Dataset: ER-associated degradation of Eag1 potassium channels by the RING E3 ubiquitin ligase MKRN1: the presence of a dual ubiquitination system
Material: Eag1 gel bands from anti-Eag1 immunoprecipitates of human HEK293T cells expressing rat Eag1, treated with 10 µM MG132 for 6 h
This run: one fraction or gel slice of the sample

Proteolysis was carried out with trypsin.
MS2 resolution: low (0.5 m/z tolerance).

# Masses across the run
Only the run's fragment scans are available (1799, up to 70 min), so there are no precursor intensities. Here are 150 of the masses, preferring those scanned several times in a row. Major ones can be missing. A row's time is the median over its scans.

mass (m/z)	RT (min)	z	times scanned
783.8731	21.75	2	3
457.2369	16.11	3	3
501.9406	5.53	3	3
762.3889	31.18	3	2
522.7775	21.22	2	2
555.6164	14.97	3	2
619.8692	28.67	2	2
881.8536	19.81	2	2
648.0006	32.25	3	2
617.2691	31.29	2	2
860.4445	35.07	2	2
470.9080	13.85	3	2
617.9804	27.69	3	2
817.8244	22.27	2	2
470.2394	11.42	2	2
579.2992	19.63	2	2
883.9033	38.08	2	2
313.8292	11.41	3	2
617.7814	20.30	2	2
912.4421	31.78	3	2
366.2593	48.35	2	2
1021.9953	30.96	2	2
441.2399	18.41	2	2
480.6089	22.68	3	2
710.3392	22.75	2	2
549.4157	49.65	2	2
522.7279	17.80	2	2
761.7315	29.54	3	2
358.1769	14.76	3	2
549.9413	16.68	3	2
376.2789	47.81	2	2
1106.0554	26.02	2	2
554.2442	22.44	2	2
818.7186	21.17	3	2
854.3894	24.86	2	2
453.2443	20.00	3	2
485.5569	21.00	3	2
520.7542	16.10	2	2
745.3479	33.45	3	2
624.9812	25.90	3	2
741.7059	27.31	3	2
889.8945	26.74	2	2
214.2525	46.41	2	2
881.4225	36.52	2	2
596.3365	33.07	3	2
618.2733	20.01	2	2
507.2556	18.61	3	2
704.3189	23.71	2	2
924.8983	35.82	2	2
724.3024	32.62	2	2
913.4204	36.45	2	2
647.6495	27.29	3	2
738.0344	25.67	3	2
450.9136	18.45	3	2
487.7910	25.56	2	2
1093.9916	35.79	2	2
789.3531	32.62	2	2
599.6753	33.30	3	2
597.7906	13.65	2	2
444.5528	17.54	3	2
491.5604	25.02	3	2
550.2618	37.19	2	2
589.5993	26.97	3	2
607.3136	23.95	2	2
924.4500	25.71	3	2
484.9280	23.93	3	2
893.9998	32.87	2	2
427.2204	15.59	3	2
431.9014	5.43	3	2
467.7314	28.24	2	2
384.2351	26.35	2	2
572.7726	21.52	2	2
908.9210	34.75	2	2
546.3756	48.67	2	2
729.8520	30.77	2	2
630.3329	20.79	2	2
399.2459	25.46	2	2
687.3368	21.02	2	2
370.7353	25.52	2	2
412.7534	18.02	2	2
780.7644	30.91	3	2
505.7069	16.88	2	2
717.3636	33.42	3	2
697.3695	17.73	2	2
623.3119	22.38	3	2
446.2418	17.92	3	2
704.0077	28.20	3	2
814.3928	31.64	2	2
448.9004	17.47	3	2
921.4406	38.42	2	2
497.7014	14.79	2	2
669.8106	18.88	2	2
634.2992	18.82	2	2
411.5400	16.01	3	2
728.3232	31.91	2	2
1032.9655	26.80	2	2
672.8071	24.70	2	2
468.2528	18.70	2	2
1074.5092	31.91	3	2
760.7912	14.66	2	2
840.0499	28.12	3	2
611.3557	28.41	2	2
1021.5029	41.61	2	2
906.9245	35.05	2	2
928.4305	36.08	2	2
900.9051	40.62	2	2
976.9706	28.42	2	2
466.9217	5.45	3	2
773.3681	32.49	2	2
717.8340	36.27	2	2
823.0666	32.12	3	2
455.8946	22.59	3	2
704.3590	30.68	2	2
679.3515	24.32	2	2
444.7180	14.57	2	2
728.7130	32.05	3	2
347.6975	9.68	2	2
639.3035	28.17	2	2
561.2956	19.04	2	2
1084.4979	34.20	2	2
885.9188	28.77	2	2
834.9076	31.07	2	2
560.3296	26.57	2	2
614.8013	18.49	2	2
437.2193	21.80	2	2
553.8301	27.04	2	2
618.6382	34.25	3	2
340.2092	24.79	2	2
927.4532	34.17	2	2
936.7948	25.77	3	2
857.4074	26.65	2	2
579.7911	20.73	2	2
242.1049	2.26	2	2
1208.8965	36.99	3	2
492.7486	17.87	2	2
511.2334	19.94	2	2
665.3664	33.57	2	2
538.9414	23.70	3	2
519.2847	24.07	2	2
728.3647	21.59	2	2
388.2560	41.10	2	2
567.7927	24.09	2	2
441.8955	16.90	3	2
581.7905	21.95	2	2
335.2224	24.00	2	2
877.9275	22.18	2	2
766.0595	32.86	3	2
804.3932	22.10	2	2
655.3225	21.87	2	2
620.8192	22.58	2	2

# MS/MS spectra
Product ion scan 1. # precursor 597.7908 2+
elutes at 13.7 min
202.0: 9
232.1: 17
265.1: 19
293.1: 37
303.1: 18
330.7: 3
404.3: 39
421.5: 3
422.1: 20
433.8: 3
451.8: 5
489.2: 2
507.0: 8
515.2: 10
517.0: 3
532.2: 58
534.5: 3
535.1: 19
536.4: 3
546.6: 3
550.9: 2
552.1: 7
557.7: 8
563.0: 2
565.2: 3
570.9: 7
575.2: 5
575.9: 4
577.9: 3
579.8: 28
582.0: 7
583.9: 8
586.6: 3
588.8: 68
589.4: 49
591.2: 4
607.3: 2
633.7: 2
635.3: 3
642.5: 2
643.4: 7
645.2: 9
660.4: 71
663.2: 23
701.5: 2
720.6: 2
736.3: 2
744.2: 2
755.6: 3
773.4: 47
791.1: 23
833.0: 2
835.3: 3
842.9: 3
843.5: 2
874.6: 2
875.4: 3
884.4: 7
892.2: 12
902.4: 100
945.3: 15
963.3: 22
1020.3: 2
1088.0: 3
Peptide call: YEELQQTAGR
Estimated confidence: near certain, 99%
Ion assignments: y2 232.1 | a2 265.1 | b2 293.1 | y3 303.1 | y6^2 330.7 | y4 404.3 | b3 422.1 | y8^2 451.8 | y5-17 515.2 | y5 532.2 | b4 535.1 | prec-18^2 588.8 | b5-18 645.2 | y6 660.4 | b5 663.2 | y7 773.4 | b7-17 875.4 | y8-18 884.4 | b7 892.2 | y8 902.4 | b8-18 945.3 | b8 963.3 | b9 1020.3

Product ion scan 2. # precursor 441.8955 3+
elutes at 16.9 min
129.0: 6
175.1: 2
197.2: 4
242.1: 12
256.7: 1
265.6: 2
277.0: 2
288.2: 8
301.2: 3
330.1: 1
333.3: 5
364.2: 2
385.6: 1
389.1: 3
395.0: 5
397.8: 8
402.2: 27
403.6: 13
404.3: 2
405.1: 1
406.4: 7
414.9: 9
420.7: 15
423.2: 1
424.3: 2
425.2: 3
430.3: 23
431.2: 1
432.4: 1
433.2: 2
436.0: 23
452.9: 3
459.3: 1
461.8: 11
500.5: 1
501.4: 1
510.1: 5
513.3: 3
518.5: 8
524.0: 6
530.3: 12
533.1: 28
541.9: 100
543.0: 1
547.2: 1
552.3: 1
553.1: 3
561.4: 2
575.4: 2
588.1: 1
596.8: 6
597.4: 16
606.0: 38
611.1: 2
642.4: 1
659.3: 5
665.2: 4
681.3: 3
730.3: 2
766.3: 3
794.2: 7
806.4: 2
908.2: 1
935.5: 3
Peptide call: IKFEM[+15.9949]EQNLR
Estimated confidence: near certain, 99%
Ion assignments: y1 175.1 | b2 242.1 | y2 288.2 | b5^2 333.3 | b6^2 397.8 | y3 402.2 | y6^2 403.6 | prec-18^3 436.0 | b7^2 461.8 | y4-17 513.3 | b8^2 518.5 | y4 530.3 | y8^2 541.9 | b9^2 575.4 | y9-18^2 596.8 | y9^2 606.0 | y5 659.3 | b5 665.2 | b6 794.2 | y6 806.4 | y7 935.5

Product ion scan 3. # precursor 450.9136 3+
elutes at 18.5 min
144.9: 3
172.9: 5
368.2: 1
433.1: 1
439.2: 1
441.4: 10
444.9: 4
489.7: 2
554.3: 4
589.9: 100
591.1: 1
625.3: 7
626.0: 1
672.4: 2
Peptide call: TAAENEFVTLKK
Estimated confidence: near certain, 99%
Ion assignments: a2 144.9 | b2 172.9 | prec-18^3 444.9 | y8^2 489.7 | y9^2 554.3 | y10^2 589.9 | y11^2 625.3

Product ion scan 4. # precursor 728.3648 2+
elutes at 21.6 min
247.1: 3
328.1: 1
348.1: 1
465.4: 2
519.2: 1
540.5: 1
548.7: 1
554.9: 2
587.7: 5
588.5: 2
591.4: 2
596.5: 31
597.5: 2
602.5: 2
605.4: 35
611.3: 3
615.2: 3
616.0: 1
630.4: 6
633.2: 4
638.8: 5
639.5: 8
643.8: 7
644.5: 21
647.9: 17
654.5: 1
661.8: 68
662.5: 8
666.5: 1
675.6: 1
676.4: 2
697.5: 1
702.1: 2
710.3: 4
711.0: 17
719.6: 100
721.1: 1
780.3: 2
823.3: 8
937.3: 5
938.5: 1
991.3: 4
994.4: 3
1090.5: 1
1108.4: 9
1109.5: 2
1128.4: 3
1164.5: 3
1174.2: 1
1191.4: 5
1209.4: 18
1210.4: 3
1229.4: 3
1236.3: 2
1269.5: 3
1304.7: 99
Peptide call: IITHPNFNGNTLD
Estimated confidence: near certain, 99%
Ion assignments: y2 247.1 | b3 328.1 | y3 348.1 | b11^2 605.4 | y6 633.2 | b12^2 661.8 | prec-18^2 719.6 | y7 780.3 | b7 823.3 | b8 937.3 | y9 991.3 | b9 994.4 | b10 1108.4 | b10 M+1 1109.5 | y10 1128.4 | b11-18 1191.4 | b11 1209.4 | b11 M+1 1210.4 | y11 1229.4 | b12-18 1304.7

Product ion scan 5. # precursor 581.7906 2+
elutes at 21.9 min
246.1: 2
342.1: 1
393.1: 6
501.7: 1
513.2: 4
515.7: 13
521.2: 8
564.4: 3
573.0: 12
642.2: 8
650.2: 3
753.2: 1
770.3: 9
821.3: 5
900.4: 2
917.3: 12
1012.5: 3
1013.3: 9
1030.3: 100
Peptide call: VLEGNEQFIN
Estimated confidence: near certain, 99%
Ion assignments: y2 246.1 | b3 342.1 | y3 393.1 | b5 513.2 | y4 521.2 | prec-18^2 573.0 | b6 642.2 | y5 650.2 | b7-17 753.2 | b7 770.3 | y7 821.3 | b8-17 900.4 | b8 917.3 | b9-18 1012.5 | b9-17 1013.3 | b9 1030.3

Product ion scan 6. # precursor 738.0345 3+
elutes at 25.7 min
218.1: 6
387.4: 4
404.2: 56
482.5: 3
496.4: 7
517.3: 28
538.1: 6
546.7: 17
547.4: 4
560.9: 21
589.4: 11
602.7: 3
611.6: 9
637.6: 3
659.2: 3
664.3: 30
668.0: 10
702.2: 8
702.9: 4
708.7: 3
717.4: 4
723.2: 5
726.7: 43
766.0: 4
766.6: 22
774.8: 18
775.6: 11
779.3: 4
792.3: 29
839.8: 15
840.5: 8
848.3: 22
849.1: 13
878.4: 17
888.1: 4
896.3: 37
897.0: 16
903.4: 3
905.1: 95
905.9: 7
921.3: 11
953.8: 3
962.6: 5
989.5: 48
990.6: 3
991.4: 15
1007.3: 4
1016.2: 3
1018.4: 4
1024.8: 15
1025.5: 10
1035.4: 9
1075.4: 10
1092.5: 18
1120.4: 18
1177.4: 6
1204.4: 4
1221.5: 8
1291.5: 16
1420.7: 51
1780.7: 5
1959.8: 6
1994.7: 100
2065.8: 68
Peptide call: LGEHNIDVLEGNEQFIN[+0.9840]AAK
Estimated confidence: near certain, 98%
Ion assignments: y2 218.1 | y4 404.2 | b9^2 496.4 | y5 517.3 | y10^2 546.7 | b10^2 560.9 | b11^2 589.4 | y11^2 611.6 | y6 or b6 664.3 | y12^2 668.0 | b13-18^2 or b13-17^2 702.2 | y13^2 717.4 | b14-17^2 or y14-17^2 766.6 | y14^2 or b14^2 774.8 | b7 779.3 | y7 792.3 | b15-17^2 or b15-18^2 839.8 | b15^2 848.3 | b8 878.4 | b16-18^2 or b16-17^2 896.3 | y8-18 903.4 | b16^2 905.1 | y8 921.3 | b17^2 962.6 | b9 991.4 | y9-17 1018.4 | b19-18^2 or b19-17^2 1024.8 | y9 1035.4 | y10-17 1075.4 | y10 1092.5 | b10 1120.4 | b11 1177.4 | y11-17 1204.4 | y11 1221.5 | b12 1291.5 | b13 1420.7 | b19 2065.8

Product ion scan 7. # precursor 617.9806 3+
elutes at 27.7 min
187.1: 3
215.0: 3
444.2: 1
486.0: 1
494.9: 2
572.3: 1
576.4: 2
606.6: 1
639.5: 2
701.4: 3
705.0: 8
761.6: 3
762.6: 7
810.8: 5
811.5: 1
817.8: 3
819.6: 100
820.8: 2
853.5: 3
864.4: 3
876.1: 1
Peptide call: TLNDMRQEYEQLIAK
Estimated confidence: near certain, 99%
Ion assignments: a2 187.1 | b2 215.0 | y5 572.3 | y10^2 639.5 | y6 701.4 | y11^2 or b11^2 705.0 | b12^2 761.6 | y12^2 762.6 | b13^2 817.8 | y13^2 819.6 | b14^2 853.5 | y7 864.4

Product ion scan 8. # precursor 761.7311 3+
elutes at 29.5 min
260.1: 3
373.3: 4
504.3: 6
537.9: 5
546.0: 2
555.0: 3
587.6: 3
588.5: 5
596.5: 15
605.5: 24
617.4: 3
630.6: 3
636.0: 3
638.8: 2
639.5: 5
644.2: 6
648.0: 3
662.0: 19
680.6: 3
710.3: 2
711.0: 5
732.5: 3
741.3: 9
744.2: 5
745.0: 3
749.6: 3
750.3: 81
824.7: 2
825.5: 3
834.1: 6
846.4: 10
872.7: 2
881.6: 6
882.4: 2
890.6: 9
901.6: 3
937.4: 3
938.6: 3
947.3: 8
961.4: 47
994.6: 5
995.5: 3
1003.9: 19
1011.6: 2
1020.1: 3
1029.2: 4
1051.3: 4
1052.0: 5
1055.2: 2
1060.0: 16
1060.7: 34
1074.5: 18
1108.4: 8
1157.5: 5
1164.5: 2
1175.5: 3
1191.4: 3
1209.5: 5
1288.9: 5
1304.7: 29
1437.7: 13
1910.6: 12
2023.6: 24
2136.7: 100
Relative to scan 4, the neutral mass is about 827.46 Da heavier. Recurring here: scan 4's b8, b10, b11, b11^2 and b12^2. Moved by the same mass: scan 4's y2 to 1074.5 (y9 here), y3 to 1175.5 (y10 here).
Peptide call: IITHPNFNGNTLDNDIMLIK
Estimated confidence: near certain, 99%
Ion assignments: y2 260.1 | y3 373.3 | y4 504.3 | y9^2 537.9 | b10^2 555.0 | y10^2 588.5 | b11-18^2 or b11-17^2 596.5 | b11^2 605.5 | y5 617.4 | b12^2 662.0 | b13-18^2 710.3 | y6 732.5 | b15^2 834.1 | y7 846.4 | b16^2 890.6 | b8 937.4 | y8 961.4 | b18-17^2 or b18-18^2 1003.9 | y18-18^2 1020.1 | y18^2 1029.2 | b19-18^2 1060.0 | y9 1074.5 | b10 1108.4 | y10-18 1157.5 | y10 1175.5 | b11-18 1191.4 | b11 1209.5 | b12-18 1304.7 | b13 1437.7 | b17 1910.6 | b18 2023.6 | b19 2136.7

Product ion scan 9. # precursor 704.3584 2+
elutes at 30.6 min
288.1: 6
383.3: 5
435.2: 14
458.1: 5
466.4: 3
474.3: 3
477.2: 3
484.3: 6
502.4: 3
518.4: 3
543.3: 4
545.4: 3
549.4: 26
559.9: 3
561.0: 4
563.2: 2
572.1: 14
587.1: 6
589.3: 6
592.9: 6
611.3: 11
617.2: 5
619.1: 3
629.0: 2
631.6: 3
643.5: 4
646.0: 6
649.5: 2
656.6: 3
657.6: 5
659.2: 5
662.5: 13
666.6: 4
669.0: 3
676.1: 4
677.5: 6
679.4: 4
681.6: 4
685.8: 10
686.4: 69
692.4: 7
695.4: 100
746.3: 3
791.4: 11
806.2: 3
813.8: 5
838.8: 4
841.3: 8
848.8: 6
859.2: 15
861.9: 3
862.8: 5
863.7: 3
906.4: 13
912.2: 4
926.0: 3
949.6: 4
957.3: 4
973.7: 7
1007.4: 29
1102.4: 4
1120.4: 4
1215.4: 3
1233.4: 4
Peptide call: ADTLTDEINFLR
Estimated confidence: near certain, 99%
Ion assignments: y3 435.2 | a5 474.3 | b5-18 484.3 | b5 502.4 | y4 549.4 | y10^2 611.3 | b6 617.2 | y5 662.5 | prec-18^2 695.4 | b7 746.3 | y6 791.4 | b8-18 841.3 | b8 859.2 | y7 906.4 | y8 1007.4

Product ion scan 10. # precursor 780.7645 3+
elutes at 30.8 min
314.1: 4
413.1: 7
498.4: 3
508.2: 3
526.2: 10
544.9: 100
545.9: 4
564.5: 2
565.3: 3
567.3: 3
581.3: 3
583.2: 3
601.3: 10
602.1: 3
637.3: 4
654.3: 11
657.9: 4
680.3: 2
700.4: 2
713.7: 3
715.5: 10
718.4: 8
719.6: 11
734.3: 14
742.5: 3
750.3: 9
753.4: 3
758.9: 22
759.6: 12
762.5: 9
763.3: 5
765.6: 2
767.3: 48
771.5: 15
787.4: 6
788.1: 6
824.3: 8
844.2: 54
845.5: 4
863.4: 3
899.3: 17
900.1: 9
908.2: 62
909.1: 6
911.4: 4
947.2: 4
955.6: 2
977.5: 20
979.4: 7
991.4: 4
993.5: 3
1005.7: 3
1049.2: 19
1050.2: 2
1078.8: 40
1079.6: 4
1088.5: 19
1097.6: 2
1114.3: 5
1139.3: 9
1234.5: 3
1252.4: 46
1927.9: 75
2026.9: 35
Peptide call: LAEVLQLGSDILPQYKQEAPK
Estimated confidence: near certain, 99%
Ion assignments: b3 314.1 | b4 413.1 | b5-18 508.2 | b5 526.2 | y9^2 544.9 | y10^2 601.3 | b6 654.3 | y11^2 657.9 | y6 700.4 | y12^2 715.5 | y19^3 719.6 | y13^2 758.9 | b7 767.3 | y14^2 787.4 | b8 824.3 | y15^2 844.2 | y7 863.4 | y16-17^2 or y16-18^2 899.3 | y16^2 908.2 | b9 911.4 | y17-18^2 955.6 | y8 991.4 | b19^2 1049.2 | y19^2 1078.8 | y9 1088.5 | b20^2 1097.6 | y20^2 1114.3 | b11 1139.3 | b12-18 1234.5 | b12 1252.4 | y17 1927.9 | y18 2026.9

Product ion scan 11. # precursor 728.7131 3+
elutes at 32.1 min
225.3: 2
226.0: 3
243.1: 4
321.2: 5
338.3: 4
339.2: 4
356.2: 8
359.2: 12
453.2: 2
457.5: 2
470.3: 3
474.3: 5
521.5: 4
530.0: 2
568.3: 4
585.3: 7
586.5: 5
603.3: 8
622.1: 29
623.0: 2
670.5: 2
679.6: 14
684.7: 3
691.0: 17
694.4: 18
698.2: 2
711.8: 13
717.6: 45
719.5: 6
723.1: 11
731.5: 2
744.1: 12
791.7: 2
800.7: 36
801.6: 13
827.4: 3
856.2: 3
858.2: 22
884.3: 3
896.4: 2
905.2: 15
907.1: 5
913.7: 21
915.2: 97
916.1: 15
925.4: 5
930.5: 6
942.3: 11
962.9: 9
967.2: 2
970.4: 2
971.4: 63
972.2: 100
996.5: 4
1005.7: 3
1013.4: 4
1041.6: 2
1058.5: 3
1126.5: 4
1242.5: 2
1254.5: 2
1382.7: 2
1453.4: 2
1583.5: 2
Peptide call: NKLNDLEDALQQAKEDLAR
Estimated confidence: near certain, 99%
Ion assignments: b2-17 226.0 | b2 243.1 | b3-18 338.3 | b3-17 339.2 | b3 356.2 | y3 359.2 | b4 470.3 | y4 474.3 | y9^2 530.0 | b5-17 568.3 | y5 603.3 | y11^2 622.1 | y12^2 679.6 | y18^3 691.0 | prec-18^3 723.1 | y13^2 744.1 | y14^2 800.7 | b7 827.4 | b15^2 856.2 | y15^2 858.2 | b16^2 913.7 | y16^2 915.2 | b8-17 925.4 | y8 930.5 | b8 942.3 | y17-18^2 or y17-17^2 962.9 | y17^2 971.4 | b18^2 1005.7 | b9 1013.4 | y9-17 1041.6 | y9 1058.5 | b10 1126.5 | b12 1382.7

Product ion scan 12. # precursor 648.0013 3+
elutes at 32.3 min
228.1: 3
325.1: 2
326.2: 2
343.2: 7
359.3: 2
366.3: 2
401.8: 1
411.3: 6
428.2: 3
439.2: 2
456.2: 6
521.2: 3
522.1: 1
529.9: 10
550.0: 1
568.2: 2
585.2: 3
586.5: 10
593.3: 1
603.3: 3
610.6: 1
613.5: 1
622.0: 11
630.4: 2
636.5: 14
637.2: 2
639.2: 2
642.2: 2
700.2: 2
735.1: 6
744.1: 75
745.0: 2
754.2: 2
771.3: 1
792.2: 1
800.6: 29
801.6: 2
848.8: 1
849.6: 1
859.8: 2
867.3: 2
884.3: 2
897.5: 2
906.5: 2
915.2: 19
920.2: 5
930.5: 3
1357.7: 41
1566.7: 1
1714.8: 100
Against scan 11, the neutral mass is about 242.14 Da lighter. Recurring here: that scan's y5, y8, y9^2, y11^2, y13^2, y14^2 and y16^2. Shifted by that mass: that scan's b9 to 771.3 (b7 here).
Peptide call: LNDLEDALQQAKEDLAR
Estimated confidence: near certain, 99%
Ion assignments: b3 343.2 | a4 428.2 | b4-17 439.2 | y9^2 529.9 | b5-17 568.2 | y10^2 586.5 | y5 603.3 | y11^2 622.0 | y13^2 744.1 | b7 771.3 | y14^2 800.6 | y16^2 915.2 | y8 930.5 | y12 1357.7 | y15 1714.8

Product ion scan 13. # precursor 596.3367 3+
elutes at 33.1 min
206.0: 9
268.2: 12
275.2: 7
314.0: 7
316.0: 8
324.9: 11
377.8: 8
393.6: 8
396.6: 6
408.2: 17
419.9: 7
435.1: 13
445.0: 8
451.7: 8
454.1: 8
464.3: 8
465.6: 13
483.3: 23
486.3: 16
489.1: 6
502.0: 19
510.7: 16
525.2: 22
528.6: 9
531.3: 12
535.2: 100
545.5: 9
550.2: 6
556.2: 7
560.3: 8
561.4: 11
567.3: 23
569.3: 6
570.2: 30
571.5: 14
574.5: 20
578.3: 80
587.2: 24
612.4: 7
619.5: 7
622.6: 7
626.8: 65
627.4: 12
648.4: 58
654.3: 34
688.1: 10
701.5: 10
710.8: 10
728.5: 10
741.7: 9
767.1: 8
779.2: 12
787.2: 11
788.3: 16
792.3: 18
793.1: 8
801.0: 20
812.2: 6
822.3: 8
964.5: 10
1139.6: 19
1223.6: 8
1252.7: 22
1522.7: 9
Relative to scan 10, this peptide measures about 553.28 Da lighter. Shared peaks include scan 10's b6, b11 and b12. Moved by the same mass, divided by the ion's charge: scan 10's y9 to 535.2 (y4 here), y9^2 to 268.2 (y4^2 here), y10^2 to 324.9 (y5^2 here), y14^2 to 510.7 (y9^2 here), y15^2 to 567.3 (y10^2 here).
Peptide call: LAEVLQLGSDILPQYK
Estimated confidence: very likely, 90%
Ion assignments: y4^2 268.2 | y5^2 324.9 | y9-18^2 502.0 | y9^2 510.7 | y4 535.2 | b11-18^2 561.4 | y10^2 567.3 | b11^2 570.2 | b12^2 626.8 | y5 648.4 | b6 654.3 | y12^2 688.1 | y13-18^2 728.5 | b11 1139.6 | b12 1252.7

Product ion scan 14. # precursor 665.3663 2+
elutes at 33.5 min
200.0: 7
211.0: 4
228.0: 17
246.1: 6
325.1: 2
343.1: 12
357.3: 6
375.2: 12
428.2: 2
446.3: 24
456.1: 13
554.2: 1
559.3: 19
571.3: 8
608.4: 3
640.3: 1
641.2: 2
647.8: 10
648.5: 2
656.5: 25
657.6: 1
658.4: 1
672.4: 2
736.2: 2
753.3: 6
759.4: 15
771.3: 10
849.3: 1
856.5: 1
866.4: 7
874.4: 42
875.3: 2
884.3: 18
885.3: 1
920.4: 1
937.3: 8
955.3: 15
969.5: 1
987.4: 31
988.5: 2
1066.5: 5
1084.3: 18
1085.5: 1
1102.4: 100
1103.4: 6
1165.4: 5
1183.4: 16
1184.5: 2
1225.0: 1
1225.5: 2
Peptide call: NLDLDSIIAEVK
Estimated confidence: near certain, 99%
Ion assignments: a2 200.0 | b2-17 211.0 | b2 228.0 | y2 246.1 | b3-18 325.1 | b3 343.1 | y3-18 357.3 | y3 375.2 | y4 446.3 | b4 456.1 | y5 559.3 | b5 571.3 | y11^2 608.4 | prec-18^2 656.5 | b7-18 753.3 | y7 759.4 | b7 771.3 | b8-18 866.4 | y8 874.4 | y8 M+1 875.3 | b8 884.3 | b8 M+1 885.3 | b9-18 937.3 | b9 955.3 | y9 987.4 | y9 M+1 988.5 | b10-18 1066.5 | b10 1084.3 | y10 1102.4 | y10 M+1 1103.4 | b11-18 1165.4 | b11 1183.4 | b11 M+1 1184.5

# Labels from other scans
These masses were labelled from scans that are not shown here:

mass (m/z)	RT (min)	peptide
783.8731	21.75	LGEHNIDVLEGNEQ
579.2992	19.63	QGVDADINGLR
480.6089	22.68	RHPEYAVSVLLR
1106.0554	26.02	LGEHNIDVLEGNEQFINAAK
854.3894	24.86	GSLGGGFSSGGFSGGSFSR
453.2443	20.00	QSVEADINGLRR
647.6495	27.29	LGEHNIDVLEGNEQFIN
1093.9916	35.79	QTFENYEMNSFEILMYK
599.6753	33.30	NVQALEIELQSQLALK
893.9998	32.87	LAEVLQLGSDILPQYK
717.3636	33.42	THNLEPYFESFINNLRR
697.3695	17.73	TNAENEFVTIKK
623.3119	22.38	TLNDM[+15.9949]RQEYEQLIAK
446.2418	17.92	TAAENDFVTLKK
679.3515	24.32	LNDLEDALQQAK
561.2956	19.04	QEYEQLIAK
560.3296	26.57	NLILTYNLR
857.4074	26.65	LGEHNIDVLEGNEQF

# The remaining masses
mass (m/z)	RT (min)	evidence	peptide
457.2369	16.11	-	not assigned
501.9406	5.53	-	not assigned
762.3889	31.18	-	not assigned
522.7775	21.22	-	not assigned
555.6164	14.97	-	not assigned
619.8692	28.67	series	likely an ethoxylated polymer, in a series 44.026 Da apart in neutral mass
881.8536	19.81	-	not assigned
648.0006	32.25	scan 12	LNDLEDALQQAKEDLAR
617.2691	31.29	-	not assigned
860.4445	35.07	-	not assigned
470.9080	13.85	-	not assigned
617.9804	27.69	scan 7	TLNDMRQEYEQLIAK
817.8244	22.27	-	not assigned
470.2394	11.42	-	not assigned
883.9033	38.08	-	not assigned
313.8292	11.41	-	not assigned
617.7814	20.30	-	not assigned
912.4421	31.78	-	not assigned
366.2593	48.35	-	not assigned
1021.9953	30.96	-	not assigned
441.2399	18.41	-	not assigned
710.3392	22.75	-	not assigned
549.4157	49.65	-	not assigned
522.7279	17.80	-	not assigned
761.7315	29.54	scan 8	IITHPNFNGNTLDNDIMLIK
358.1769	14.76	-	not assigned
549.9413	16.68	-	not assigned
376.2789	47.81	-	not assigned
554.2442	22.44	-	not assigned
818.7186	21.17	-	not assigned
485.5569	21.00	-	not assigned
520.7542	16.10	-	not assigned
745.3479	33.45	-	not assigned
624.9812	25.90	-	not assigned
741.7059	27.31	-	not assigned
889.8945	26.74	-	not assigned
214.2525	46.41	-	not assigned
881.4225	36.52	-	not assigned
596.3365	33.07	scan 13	LAEVLQLGSDILPQYK
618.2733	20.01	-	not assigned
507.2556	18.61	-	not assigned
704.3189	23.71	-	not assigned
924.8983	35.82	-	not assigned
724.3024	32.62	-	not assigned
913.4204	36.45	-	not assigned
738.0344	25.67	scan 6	LGEHNIDVLEGNEQFIN[+0.9840]AAK
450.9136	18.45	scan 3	TAAENEFVTLKK
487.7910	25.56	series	likely an ethoxylated polymer, in a series 44.026 Da apart in neutral mass
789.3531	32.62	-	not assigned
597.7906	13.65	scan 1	YEELQQTAGR
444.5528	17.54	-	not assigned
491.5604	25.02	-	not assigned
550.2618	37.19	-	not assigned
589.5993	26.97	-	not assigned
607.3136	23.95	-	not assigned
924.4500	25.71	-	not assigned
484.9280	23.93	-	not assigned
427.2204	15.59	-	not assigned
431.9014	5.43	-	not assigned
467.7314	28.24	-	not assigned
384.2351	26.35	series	likely an ethoxylated polymer, in a series 44.026 Da apart in neutral mass
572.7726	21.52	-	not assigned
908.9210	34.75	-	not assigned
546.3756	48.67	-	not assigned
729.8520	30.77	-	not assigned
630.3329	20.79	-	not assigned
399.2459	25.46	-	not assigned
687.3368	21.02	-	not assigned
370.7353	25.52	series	likely an ethoxylated polymer, in a series 44.026 Da apart in neutral mass
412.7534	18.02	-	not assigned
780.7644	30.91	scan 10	LAEVLQLGSDILPQYKQEAPK
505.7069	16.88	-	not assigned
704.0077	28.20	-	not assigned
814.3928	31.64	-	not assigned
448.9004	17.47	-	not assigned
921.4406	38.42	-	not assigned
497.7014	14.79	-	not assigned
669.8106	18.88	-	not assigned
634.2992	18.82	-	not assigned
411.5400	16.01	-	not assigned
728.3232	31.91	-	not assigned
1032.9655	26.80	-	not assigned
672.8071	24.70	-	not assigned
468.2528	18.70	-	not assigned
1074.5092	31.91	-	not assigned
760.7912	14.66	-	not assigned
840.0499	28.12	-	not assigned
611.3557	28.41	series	likely an ethoxylated polymer, in a series 44.026 Da apart in neutral mass
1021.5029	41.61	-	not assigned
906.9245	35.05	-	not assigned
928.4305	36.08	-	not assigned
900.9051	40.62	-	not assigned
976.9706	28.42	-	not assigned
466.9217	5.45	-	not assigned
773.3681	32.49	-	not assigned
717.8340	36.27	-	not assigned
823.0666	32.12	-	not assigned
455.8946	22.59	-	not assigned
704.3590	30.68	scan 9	ADTLTDEINFLR
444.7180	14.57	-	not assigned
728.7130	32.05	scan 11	NKLNDLEDALQQAKEDLAR
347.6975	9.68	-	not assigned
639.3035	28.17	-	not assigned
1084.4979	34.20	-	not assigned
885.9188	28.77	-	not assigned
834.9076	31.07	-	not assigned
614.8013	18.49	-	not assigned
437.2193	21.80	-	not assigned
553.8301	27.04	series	likely an ethoxylated polymer, in a series 44.026 Da apart in neutral mass
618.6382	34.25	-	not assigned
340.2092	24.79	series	likely an ethoxylated polymer, in a series 44.026 Da apart in neutral mass
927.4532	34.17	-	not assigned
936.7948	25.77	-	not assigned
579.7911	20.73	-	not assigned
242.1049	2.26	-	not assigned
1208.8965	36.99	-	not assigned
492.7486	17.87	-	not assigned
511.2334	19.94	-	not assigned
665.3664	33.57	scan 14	NLDLDSIIAEVK
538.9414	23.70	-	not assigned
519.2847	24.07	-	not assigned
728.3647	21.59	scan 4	IITHPNFNGNTLD
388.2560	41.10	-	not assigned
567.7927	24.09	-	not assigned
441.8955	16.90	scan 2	IKFEM[+15.9949]EQNLR
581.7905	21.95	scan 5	VLEGNEQFIN
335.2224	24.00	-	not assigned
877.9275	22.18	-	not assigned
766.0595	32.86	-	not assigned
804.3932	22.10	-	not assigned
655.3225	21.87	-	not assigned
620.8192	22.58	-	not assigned